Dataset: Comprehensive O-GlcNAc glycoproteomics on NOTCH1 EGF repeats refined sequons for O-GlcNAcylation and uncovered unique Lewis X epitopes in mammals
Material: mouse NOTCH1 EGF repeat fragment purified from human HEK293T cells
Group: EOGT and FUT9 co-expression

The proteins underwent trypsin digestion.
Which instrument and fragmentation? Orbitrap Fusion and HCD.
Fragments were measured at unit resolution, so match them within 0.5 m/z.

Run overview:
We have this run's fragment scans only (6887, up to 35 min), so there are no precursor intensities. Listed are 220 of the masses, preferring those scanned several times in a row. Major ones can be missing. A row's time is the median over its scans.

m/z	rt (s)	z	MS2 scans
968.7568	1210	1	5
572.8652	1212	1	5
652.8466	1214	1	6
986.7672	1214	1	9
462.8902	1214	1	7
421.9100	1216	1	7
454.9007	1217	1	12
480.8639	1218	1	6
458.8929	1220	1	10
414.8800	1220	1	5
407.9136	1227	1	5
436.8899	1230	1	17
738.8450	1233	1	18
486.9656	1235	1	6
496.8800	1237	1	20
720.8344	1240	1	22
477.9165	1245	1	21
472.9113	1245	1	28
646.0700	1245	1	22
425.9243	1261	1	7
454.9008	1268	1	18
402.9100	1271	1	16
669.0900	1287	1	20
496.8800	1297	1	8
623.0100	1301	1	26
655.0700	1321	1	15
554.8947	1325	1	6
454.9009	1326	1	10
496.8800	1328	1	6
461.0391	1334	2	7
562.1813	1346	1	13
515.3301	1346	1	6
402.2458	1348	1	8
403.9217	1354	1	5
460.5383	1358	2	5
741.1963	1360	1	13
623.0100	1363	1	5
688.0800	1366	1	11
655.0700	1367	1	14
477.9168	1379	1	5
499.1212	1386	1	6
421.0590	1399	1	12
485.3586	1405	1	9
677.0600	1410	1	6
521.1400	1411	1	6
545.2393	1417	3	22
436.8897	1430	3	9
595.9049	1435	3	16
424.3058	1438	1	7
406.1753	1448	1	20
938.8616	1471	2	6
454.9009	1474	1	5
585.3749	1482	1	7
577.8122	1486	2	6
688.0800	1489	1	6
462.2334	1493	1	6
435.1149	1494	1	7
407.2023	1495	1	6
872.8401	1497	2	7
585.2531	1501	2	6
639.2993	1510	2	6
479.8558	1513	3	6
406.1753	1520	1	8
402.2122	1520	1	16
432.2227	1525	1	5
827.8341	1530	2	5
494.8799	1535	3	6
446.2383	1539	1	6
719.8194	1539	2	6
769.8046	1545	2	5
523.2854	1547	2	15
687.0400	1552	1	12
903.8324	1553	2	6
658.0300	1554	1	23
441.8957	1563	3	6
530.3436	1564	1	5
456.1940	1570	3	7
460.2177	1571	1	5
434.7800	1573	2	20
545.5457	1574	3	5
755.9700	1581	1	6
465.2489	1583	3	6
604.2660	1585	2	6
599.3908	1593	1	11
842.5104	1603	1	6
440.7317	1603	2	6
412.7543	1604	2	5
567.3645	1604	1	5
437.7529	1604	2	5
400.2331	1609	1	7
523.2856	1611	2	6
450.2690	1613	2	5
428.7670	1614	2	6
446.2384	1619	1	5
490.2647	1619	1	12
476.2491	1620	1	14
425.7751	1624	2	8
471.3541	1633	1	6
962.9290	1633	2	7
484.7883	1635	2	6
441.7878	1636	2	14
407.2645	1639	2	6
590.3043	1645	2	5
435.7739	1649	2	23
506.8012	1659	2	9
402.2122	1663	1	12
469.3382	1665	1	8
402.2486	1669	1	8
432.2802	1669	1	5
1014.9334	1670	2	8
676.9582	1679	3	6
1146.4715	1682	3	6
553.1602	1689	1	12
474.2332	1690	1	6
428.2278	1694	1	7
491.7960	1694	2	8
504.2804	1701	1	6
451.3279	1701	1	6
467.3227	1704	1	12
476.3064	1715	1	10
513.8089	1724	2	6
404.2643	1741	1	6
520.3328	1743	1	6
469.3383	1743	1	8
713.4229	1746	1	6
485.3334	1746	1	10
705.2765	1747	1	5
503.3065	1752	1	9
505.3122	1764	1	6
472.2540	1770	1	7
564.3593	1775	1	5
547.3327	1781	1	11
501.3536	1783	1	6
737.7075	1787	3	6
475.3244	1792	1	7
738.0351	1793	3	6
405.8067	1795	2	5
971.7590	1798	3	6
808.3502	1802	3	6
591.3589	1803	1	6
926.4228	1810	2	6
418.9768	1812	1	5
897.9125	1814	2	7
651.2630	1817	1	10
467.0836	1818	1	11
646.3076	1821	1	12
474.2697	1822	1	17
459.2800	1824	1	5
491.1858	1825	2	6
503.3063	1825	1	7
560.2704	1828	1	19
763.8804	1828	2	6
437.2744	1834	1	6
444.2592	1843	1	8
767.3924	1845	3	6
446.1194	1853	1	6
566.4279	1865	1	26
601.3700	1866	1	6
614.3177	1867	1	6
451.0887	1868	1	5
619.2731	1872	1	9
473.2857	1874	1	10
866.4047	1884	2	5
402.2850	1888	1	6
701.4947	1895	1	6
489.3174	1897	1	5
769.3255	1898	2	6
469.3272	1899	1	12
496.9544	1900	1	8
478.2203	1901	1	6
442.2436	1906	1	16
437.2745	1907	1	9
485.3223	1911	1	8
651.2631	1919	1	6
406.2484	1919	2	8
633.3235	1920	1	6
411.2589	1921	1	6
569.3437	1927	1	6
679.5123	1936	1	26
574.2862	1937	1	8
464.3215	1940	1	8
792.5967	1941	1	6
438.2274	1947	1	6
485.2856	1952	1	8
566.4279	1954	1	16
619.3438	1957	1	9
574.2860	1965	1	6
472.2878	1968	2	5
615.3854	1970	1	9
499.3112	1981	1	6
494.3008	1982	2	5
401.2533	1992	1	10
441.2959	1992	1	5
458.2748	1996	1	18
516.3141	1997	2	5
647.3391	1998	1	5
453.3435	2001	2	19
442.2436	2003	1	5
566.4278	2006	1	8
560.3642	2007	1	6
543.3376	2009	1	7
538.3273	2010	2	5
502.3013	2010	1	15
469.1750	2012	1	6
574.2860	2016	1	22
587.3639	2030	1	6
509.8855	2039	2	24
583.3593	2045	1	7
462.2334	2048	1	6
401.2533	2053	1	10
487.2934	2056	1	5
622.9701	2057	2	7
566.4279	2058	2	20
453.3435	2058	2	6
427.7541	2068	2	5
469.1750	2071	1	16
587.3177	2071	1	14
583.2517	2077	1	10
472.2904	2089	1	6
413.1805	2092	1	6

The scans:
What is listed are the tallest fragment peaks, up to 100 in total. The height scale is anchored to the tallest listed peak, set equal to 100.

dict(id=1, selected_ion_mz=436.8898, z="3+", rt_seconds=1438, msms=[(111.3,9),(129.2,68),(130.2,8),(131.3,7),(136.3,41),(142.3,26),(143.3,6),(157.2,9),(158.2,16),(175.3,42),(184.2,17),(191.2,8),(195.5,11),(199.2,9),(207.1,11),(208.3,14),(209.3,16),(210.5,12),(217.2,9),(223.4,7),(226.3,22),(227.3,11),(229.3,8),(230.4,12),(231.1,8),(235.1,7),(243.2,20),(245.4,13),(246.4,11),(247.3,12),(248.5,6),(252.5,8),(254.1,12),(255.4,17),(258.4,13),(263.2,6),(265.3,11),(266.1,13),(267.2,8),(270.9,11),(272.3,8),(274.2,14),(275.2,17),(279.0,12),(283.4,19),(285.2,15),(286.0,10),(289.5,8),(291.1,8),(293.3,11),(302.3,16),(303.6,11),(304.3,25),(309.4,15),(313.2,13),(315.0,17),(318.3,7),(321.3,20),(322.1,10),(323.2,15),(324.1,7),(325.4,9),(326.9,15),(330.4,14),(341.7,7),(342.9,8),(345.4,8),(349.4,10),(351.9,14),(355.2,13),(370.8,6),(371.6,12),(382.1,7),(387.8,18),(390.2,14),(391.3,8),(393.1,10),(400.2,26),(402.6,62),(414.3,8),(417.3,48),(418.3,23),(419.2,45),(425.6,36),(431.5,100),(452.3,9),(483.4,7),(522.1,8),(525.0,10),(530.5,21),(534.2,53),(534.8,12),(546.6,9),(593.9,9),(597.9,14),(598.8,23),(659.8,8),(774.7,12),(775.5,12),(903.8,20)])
Marked peaks:
175.3: y1
417.3: y3
530.5: y4
330.4: y5²⁺
387.8: y6²⁺
452.3: y7²⁺
534.2: y8²⁺
597.9: y9²⁺
243.2: b2
390.2: b6²⁺
226.3: b2-NH3
136.3: immonium Y
Best hit: NKYEDEINKR 0.99

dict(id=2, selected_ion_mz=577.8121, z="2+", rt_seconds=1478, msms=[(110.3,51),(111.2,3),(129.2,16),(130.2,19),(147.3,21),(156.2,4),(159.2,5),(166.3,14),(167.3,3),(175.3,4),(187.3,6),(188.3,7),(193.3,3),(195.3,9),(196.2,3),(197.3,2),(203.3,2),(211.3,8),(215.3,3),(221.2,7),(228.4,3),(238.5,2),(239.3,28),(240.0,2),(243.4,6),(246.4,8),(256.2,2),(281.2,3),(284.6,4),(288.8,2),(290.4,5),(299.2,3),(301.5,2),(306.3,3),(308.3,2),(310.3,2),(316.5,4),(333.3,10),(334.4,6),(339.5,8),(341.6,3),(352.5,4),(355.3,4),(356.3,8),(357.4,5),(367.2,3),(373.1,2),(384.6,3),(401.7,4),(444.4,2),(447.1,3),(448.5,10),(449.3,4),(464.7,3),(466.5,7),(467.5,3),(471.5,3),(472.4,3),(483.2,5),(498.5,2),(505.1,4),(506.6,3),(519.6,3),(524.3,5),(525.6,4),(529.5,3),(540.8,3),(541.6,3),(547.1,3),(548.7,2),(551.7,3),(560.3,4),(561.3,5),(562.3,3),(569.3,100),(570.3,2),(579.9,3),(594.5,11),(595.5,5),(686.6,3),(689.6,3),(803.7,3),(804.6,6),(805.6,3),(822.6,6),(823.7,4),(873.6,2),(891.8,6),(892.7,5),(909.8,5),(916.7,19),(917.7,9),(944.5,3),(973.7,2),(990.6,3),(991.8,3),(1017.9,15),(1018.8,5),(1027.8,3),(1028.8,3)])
Marked peaks:
147.3: y1
246.4: y2
333.3: y3
803.7: y7
916.7: y8
1017.9: y9
239.3: b2
352.5: b3
466.5: b4
594.5: b5
822.6: b7
129.2: y1-H2O
130.2: y1-NH3
228.4: y2-H2O
221.2: b2-H2O
804.6: b7-H2O
990.6: b9-H2O
211.3: a2
448.5: y4 or b4-H2O
569.3: precursor-H2O²⁺
595.5: b5+i
823.7: b7+i
917.7: y8+i
1018.8: y9+i
Best hit: HTLNQIDSVK 0.99

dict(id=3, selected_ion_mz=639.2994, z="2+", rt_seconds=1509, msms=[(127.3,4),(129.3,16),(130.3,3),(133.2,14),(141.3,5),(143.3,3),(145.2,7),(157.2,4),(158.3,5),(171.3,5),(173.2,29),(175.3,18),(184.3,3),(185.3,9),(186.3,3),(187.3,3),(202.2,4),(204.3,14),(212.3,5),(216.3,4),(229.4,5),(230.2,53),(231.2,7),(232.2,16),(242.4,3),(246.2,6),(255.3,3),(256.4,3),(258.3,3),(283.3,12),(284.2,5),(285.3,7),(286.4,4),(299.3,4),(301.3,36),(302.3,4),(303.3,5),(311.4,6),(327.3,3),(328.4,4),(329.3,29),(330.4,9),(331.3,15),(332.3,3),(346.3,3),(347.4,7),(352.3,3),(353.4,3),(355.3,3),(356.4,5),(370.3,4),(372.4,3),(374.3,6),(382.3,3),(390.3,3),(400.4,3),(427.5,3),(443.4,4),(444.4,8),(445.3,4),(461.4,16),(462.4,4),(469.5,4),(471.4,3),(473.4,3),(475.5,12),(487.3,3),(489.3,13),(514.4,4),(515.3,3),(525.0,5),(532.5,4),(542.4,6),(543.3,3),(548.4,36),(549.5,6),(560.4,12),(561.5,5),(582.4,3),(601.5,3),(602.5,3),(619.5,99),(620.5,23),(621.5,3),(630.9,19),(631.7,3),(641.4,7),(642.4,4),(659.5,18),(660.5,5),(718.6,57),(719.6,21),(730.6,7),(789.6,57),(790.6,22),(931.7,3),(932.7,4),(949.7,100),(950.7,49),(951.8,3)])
Marked peaks:
175.3: y1
246.2: y2
347.4: y3
461.4: y4
548.4: y5
619.5: y6
718.6: y7
789.6: y8
949.7: y9
475.5: y9²⁺
173.2: b2
230.2: b3
329.3: b4
489.3: b5
560.4: b6
659.5: b7
730.6: b8
157.2: y1-H2O
158.3: y1-NH3
443.4: y4-H2O
444.4: y4-NH3
601.5: y6-H2O
602.5: y6-NH3
212.3: b3-H2O
311.4: b4-H2O
471.4: b5-H2O
542.4: b6-H2O
145.2: a2
202.2: a3
301.3: a4 or y6-H2O²⁺
462.4: y4+i
549.5: y5+i
561.5: b6+i
620.5: y6+i
660.5: b7+i
719.6: y7+i
790.6: y8+i
950.7: y9+i
Best hit: N[Deamidated]GGVC[Carbamidomethyl]AVASNTAR 0.99

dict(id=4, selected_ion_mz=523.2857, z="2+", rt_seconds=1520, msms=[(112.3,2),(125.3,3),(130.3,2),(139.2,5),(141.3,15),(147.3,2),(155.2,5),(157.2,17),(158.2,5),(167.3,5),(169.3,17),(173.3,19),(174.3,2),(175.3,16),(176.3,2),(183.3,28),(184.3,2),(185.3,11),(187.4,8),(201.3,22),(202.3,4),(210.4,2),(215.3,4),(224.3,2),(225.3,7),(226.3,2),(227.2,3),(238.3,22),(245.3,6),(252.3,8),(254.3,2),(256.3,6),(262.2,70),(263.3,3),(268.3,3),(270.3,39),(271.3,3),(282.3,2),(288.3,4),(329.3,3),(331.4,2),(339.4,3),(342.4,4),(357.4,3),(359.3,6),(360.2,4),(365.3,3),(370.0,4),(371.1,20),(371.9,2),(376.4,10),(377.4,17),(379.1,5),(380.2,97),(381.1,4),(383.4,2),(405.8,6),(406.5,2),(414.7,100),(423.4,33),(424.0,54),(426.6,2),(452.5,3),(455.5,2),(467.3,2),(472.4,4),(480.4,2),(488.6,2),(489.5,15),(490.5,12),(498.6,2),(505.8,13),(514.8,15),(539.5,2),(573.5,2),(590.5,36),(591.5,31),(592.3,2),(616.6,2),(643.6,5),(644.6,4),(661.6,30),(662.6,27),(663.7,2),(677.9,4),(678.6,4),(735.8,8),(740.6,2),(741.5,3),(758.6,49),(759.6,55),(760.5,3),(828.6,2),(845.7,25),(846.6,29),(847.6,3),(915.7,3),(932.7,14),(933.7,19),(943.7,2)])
Marked peaks:
175.3: y1
262.2: y2
376.4: y3
489.5: y4
590.5: y5
661.6: y6
758.6: y7
380.2: y7²⁺
845.7: y8
423.4: y8²⁺
932.7: y9
201.3: b2
288.3: b3
245.3: y2-NH3
359.3: y3-NH3
472.4: y4-NH3
573.5: y5-NH3
643.6: y6-H2O
740.6: y7-H2O
741.5: y7-NH3
183.3: b2-H2O
270.3: b3-H2O
173.3: a2
357.4: a4
514.8: precursor-H2O²⁺
Best hit: LSSPATLNSR 0.99

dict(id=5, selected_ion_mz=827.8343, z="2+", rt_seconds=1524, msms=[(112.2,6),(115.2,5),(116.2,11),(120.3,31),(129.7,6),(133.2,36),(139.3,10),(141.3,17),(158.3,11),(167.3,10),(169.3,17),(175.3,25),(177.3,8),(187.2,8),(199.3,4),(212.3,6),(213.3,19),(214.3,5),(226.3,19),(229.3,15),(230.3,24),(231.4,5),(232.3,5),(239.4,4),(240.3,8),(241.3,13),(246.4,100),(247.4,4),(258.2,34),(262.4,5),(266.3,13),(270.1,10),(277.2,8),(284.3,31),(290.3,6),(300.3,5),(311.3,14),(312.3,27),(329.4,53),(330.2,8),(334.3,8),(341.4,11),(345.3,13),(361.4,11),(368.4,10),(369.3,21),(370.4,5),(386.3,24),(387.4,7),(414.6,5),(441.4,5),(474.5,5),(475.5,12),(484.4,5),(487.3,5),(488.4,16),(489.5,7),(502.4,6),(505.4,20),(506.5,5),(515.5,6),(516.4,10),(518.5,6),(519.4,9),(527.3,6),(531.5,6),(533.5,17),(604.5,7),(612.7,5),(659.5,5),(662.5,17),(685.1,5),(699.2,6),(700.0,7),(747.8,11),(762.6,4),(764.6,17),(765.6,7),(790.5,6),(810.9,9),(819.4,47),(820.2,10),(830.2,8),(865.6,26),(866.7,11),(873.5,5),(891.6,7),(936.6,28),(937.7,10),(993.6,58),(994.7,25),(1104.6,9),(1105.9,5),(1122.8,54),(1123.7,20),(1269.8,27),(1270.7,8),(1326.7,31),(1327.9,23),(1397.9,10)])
Marked peaks:
175.3: y1
246.4: y2
361.4: y3
475.5: y4
604.5: y5
764.6: y6
865.6: y7
936.6: y8
993.6: y9
1122.8: y10
1269.8: y11
1326.7: y12
1397.9: y13
258.2: b2
329.4: b3
386.3: b4
533.5: b5
662.5: b6
790.5: b8
891.6: b9
158.3: y1-NH3
229.3: y2-NH3
488.4: y9-H2O²⁺
1104.6: y10-H2O
240.3: b2-H2O
241.3: b2-NH3
311.3: b3-H2O
312.3: b3-NH3
368.4: b4-H2O
369.3: b4-NH3
515.5: b5-H2O
516.4: b5-NH3
873.5: b9-H2O
133.2: a1
230.3: a2
505.4: a5
120.3: immonium F
370.4: b4-NH3+i
387.4: b4+i
765.6: y6+i
866.7: y7+i
937.7: y8+i
994.7: y9+i
1123.7: y10+i
1270.7: y11+i
1327.9: y12+i
Best hit: C[Carbamidomethyl]PAGFEGATC[Carbamidomethyl]ENDAR 0.99

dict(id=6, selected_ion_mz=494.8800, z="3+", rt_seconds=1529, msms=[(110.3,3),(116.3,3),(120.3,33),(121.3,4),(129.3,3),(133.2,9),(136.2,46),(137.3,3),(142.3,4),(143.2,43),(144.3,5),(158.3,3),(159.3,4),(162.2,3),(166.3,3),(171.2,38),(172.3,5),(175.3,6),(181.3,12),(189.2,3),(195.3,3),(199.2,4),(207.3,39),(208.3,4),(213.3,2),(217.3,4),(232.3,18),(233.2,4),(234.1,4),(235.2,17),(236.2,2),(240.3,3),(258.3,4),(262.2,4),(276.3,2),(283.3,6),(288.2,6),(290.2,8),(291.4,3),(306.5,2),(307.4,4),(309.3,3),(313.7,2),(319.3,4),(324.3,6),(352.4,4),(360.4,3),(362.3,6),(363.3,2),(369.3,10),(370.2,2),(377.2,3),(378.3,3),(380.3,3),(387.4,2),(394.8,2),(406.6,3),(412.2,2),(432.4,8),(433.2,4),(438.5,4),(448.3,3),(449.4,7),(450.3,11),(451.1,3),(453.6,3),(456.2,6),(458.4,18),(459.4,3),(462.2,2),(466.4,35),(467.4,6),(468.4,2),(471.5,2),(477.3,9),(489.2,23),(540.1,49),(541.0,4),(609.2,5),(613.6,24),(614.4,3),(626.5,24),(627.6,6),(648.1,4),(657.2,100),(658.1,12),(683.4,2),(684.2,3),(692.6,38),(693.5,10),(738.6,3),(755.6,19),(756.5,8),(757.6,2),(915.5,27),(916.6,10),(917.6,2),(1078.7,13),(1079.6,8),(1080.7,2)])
Marked peaks:
175.3: y1
232.3: y2
369.3: y3
466.4: y4
755.6: y6
378.3: y6²⁺
915.5: y7
458.4: y7²⁺
1078.7: y8
540.1: y8²⁺
613.6: y9²⁺
657.2: y10²⁺
692.6: y11²⁺
171.2: b2
258.3: b3
158.3: y1-NH3
143.2: a2
626.5: y5 or b10²⁺
489.2: precursor-H2O³⁺
110.3: immonium H
120.3: immonium F
136.2: immonium Y
370.2: y3+i
467.4: y4+i
756.5: y6+i
916.6: y7+i
1079.6: y8+i
Best hit: VASFYC[Carbamidomethyl]EC[Carbamidomethyl]PHGR 0.99

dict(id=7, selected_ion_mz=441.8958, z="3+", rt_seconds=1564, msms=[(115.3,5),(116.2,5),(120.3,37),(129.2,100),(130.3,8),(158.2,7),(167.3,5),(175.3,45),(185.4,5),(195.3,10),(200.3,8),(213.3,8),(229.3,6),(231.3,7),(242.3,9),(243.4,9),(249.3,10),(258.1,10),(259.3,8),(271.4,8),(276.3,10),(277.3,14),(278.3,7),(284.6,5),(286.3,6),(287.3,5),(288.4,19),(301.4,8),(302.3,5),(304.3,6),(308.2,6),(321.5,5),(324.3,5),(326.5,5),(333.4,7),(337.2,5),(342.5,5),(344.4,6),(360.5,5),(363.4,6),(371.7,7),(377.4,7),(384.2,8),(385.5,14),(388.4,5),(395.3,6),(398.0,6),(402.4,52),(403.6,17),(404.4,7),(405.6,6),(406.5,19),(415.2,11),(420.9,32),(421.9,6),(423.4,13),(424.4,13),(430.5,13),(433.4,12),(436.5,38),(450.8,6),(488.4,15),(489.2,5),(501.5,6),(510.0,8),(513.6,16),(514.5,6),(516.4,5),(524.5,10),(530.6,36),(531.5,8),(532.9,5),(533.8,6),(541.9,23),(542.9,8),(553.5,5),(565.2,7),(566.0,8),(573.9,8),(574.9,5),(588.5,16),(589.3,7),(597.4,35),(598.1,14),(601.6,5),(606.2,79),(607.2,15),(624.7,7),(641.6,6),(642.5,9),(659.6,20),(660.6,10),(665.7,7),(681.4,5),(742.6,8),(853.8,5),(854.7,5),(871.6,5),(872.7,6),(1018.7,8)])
Marked peaks:
175.3: y1
288.4: y2
402.4: y3
530.6: y4
659.6: y5
541.9: y8²⁺
606.2: y9²⁺
242.3: b2
195.3: b3²⁺
665.7: b5
333.4: b5²⁺
271.4: y2-NH3
385.5: y3-NH3
513.6: y4-NH3
642.5: y5-NH3
501.5: b4-NH3
120.3: immonium F
403.6: y3+i
514.5: y4-NH3+i
531.5: y4+i
660.6: y5+i
Best hit: IKFEM[Oxidation]EQNLR 0.99

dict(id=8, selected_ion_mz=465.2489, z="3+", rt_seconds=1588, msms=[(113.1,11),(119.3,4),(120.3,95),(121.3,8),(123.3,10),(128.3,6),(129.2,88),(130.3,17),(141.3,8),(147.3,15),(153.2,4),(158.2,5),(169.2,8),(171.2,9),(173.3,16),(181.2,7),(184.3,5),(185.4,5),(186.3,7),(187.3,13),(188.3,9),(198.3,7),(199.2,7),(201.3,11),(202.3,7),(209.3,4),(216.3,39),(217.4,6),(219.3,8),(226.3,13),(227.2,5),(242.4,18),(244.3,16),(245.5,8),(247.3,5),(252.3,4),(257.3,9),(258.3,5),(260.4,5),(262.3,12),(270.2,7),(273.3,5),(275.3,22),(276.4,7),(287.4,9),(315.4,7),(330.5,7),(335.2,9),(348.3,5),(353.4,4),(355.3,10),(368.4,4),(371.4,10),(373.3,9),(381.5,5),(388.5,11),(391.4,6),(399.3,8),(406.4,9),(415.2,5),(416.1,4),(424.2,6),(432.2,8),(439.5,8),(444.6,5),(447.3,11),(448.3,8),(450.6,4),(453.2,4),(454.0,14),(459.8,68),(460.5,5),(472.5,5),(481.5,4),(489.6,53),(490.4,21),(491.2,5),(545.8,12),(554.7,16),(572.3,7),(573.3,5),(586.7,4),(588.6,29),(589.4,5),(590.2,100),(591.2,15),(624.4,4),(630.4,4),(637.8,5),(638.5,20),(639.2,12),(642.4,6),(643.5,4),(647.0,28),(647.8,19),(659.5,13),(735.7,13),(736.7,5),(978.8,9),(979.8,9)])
Marked peaks:
147.3: y1
275.3: y2
388.5: y3
489.6: y4
588.6: y5
735.7: y6
368.4: y6²⁺
978.8: y8
554.7: y9²⁺
590.2: y10²⁺
647.0: y11²⁺
216.3: b2
287.4: b3
659.5: b6
129.2: y1-H2O
472.5: y4-NH3
198.3: b2-H2O
399.3: b4-NH3
120.3: immonium F
589.4: y5+i
736.7: y6+i
Best hit: TNAENEFVTIKK 0.99

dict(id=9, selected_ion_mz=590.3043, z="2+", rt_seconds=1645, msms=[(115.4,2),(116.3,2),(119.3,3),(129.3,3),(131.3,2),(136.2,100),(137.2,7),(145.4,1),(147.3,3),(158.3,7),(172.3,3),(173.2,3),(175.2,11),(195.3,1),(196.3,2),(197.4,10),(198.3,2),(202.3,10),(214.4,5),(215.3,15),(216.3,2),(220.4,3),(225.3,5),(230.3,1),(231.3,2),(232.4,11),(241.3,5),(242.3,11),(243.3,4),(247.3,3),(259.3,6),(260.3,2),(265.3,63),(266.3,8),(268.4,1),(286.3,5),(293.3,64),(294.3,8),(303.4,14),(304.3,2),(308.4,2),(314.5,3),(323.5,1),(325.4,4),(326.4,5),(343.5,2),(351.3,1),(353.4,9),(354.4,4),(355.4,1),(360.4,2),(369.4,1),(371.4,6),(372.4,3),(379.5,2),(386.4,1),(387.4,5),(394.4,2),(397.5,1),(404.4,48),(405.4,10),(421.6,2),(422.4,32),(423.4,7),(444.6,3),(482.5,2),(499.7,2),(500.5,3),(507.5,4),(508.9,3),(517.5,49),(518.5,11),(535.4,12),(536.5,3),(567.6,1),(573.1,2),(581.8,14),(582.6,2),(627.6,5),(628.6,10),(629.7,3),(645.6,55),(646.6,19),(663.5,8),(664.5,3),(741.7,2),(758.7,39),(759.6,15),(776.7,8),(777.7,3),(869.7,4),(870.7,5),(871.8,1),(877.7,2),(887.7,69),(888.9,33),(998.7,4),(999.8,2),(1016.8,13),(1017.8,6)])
Marked peaks:
175.2: y1
232.4: y2
303.4: y3
404.4: y4
517.5: y5
645.6: y6
758.7: y7
887.7: y8
1016.8: y9
293.3: b2
422.4: b3
535.4: b4
663.5: b5
776.7: b6
877.7: b7
158.3: y1-NH3
214.4: y2-H2O
215.3: y2-NH3
286.3: y3-NH3
387.4: y4-NH3
627.6: y6-H2O
628.6: y6-NH3
869.7: y8-H2O
870.7: y8-NH3
998.7: y9-H2O
265.3: a2
507.5: a4
581.8: precursor-H2O²⁺
405.4: y4+i
423.4: b3+i
518.5: y5+i
536.5: b4+i
629.7: y6-NH3+i
646.6: y6+i
664.5: b5+i
759.6: y7+i
777.7: b6+i
871.8: y8-NH3+i
888.9: y8+i
1017.8: y9+i
Best hit: YEELQITAGR 0.99

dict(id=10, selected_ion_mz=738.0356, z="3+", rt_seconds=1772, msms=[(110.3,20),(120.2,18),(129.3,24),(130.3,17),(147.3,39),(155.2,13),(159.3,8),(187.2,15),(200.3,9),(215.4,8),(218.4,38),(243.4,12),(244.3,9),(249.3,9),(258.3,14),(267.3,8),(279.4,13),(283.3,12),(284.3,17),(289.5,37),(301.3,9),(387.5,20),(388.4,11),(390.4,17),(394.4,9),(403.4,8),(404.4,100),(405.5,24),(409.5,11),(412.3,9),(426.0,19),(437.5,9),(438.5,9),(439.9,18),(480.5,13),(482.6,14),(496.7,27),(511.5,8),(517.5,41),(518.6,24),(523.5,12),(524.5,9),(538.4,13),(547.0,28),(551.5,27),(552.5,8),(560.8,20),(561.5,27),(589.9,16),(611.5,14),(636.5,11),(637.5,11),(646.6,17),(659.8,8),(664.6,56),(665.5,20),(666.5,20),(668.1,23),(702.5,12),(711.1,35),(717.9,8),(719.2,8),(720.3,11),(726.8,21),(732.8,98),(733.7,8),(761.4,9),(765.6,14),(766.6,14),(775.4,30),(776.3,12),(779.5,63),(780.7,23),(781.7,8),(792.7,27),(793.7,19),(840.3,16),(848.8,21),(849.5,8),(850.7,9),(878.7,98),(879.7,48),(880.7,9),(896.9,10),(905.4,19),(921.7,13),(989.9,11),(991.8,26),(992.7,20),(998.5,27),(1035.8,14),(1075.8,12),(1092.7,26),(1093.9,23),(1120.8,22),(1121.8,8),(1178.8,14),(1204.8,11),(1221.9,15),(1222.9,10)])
Marked peaks:
147.3: y1
218.4: y2
289.5: y3
404.4: y4
517.5: y5
792.7: y7
921.7: y8
1035.8: y9
1092.7: y10
547.0: y10²⁺
1221.9: y11
611.5: y11²⁺
668.1: y12²⁺
717.9: y13²⁺
437.5: b4
551.5: b5
779.5: b7
390.4: b7²⁺
878.7: b8
439.9: b8²⁺
991.8: b9
1120.8: b10
711.1: b13²⁺
848.8: b15²⁺
905.4: b16²⁺
129.3: y1-H2O
200.3: y2-H2O
659.8: y12-NH3²⁺
523.5: a5
850.7: a8
664.6: y6 or b6
110.3: immonium H
120.2: immonium F
405.5: y4+i
552.5: b5+i
780.7: b7+i
879.7: b8+i
992.7: b9+i
1121.8: b10+i
1222.9: y11+i
Best hit: LGEHNIDVLEGNEQFIN[Deamidated]AAK 0.98

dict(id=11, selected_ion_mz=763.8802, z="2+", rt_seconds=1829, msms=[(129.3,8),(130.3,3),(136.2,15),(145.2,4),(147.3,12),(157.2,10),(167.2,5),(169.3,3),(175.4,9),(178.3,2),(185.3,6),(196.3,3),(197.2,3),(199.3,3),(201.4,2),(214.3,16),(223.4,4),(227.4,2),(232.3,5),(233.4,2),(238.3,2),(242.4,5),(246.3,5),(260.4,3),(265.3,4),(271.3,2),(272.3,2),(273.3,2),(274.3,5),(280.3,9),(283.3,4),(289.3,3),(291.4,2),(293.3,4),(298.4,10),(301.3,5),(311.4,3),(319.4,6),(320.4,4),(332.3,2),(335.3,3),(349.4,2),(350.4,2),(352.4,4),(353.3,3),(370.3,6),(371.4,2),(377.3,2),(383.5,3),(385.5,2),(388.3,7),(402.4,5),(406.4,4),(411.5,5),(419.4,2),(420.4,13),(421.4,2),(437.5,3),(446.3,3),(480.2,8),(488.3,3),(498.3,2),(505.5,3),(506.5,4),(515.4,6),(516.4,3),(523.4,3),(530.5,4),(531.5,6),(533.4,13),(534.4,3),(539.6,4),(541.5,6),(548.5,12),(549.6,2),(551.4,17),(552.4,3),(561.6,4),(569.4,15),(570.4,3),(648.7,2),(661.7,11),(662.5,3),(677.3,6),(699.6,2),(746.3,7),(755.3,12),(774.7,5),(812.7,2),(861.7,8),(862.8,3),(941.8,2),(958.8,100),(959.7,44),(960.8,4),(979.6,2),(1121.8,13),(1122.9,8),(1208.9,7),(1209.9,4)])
Marked peaks:
260.4: y2
420.4: y3
548.5: y4
661.7: y5
774.7: y6
861.7: y7
958.8: y8
1121.8: y9
1208.9: y10
175.4: b2
232.3: b3
319.4: b4
406.4: b5
569.4: b6
979.6: b10
129.3: y1-H2O
402.4: y3-H2O
530.5: y4-H2O
531.5: y4-NH3
157.2: b2-H2O
214.3: b3-H2O
301.3: b4-H2O
388.3: b5-H2O
551.4: b6-H2O
291.4: a4
541.5: a6
147.3: a2 or y1
755.3: precursor-H2O²⁺
136.2: immonium Y
421.4: y3+i
549.6: y4+i
552.4: b6-H2O+i
570.4: b6+i
662.5: y5+i
862.8: y7+i
959.7: y8+i
1122.9: y9+i
1209.9: y10+i
Best hit: SSGSSYPSLLQC[Carbamidomethyl]LK 0.99

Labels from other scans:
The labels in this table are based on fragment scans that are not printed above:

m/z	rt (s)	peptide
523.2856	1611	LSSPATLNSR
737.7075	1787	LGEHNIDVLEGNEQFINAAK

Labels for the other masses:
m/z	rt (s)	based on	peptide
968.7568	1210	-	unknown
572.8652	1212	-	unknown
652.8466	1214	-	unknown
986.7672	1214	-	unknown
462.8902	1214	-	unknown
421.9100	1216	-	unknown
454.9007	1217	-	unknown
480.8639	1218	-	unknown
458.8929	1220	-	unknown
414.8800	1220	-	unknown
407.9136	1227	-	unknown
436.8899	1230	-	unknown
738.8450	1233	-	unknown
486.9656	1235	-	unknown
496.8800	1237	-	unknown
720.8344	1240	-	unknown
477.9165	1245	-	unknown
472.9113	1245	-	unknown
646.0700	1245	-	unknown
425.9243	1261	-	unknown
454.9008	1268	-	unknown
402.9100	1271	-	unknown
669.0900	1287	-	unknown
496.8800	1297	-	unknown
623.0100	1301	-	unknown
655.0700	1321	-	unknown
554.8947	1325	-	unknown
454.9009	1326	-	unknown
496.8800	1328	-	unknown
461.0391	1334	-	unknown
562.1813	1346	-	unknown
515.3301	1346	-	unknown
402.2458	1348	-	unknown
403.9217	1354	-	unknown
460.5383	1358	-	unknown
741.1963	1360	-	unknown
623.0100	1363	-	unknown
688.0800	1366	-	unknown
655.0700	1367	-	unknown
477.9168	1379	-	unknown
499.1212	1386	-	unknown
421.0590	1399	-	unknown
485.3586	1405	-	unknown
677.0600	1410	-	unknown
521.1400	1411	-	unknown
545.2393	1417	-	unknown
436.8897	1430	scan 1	NKYEDEINKR
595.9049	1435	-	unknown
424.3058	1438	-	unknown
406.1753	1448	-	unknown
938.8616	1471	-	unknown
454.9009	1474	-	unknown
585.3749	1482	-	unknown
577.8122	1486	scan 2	HTLNQIDSVK
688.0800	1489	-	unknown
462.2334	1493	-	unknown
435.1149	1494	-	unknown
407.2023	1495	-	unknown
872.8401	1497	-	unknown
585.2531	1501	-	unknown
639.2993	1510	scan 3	N[Deamidated]GGVC[Carbamidomethyl]AVASNTAR
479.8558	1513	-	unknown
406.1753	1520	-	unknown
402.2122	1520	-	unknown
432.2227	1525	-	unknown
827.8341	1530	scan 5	C[Carbamidomethyl]PAGFEGATC[Carbamidomethyl]ENDAR
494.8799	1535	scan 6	VASFYC[Carbamidomethyl]EC[Carbamidomethyl]PHGR
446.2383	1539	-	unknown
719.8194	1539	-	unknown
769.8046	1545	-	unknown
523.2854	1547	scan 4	LSSPATLNSR
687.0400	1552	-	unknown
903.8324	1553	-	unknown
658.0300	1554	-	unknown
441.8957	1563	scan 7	IKFEM[Oxidation]EQNLR
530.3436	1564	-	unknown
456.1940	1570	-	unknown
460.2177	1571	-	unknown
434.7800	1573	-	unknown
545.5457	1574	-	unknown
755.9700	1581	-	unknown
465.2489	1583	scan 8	TNAENEFVTIKK
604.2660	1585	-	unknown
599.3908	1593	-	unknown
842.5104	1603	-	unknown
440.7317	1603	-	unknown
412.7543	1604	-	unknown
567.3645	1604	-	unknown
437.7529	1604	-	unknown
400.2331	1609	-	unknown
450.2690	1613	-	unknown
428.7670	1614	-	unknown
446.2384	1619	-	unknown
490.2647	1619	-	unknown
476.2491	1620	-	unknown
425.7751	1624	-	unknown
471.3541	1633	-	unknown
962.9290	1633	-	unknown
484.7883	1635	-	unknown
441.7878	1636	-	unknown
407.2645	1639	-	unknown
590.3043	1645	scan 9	YEELQITAGR
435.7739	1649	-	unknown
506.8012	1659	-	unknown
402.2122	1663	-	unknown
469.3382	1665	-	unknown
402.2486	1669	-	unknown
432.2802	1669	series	probably a PEG-type polymer or detergent, one of a series 44.026 Da apart in neutral mass
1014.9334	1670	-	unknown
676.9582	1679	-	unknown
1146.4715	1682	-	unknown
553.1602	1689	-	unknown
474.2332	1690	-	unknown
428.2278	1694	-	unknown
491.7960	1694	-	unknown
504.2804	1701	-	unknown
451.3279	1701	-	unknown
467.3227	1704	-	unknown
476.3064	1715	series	probably a PEG-type polymer or detergent, one of a series 44.026 Da apart in neutral mass
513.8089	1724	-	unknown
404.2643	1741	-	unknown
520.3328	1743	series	probably a PEG-type polymer or detergent, one of a series 44.026 Da apart in neutral mass
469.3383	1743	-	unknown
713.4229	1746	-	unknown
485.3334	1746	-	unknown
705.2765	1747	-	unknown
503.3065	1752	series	probably a PEG-type polymer or detergent, one of a series 44.026 Da apart in neutral mass
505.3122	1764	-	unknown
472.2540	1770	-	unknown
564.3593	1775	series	probably a PEG-type polymer or detergent, one of a series 44.026 Da apart in neutral mass
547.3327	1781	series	probably a PEG-type polymer or detergent, one of a series 44.026 Da apart in neutral mass
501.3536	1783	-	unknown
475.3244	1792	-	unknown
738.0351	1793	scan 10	LGEHNIDVLEGNEQFIN[Deamidated]AAK
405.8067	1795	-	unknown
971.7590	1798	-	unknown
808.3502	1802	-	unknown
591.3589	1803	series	probably a PEG-type polymer or detergent, one of a series 44.026 Da apart in neutral mass
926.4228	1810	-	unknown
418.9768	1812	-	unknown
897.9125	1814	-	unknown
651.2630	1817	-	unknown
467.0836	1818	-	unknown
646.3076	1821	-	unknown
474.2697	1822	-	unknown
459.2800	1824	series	probably a PEG-type polymer or detergent, one of a series 44.026 Da apart in neutral mass
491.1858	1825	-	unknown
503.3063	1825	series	probably a PEG-type polymer or detergent, one of a series 44.026 Da apart in neutral mass
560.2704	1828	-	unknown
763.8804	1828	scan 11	SSGSSYPSLLQC[Carbamidomethyl]LK
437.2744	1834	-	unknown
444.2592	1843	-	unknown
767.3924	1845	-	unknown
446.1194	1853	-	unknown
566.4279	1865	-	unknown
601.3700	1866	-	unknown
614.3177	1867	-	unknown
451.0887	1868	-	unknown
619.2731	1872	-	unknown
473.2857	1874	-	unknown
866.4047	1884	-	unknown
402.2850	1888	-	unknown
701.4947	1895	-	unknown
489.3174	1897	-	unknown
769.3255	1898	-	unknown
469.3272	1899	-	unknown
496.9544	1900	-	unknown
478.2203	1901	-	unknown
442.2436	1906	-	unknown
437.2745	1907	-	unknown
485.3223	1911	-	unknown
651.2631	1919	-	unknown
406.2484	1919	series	probably a PEG-type polymer or detergent, one of a series 44.026 Da apart in neutral mass
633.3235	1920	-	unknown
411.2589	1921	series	probably a PEG-type polymer or detergent, one of a series 44.026 Da apart in neutral mass
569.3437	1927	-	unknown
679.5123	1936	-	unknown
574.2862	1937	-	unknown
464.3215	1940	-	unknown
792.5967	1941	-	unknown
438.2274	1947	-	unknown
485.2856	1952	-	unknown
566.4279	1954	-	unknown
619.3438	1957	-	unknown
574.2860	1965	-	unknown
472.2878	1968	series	probably a PEG-type polymer or detergent, one of a series 44.026 Da apart in neutral mass
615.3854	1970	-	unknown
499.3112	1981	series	probably a PEG-type polymer or detergent, one of a series 44.026 Da apart in neutral mass
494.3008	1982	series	probably a PEG-type polymer or detergent, one of a series 44.026 Da apart in neutral mass
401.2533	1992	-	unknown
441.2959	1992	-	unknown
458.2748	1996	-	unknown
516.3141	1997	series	probably a PEG-type polymer or detergent, one of a series 44.026 Da apart in neutral mass
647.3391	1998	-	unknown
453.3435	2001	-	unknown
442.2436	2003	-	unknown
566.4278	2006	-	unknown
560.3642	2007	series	probably a PEG-type polymer or detergent, one of a series 44.026 Da apart in neutral mass
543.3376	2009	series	probably a PEG-type polymer or detergent, one of a series 44.026 Da apart in neutral mass
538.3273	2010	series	probably a PEG-type polymer or detergent, one of a series 44.026 Da apart in neutral mass
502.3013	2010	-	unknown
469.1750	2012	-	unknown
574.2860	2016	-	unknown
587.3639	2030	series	probably a PEG-type polymer or detergent, one of a series 44.026 Da apart in neutral mass
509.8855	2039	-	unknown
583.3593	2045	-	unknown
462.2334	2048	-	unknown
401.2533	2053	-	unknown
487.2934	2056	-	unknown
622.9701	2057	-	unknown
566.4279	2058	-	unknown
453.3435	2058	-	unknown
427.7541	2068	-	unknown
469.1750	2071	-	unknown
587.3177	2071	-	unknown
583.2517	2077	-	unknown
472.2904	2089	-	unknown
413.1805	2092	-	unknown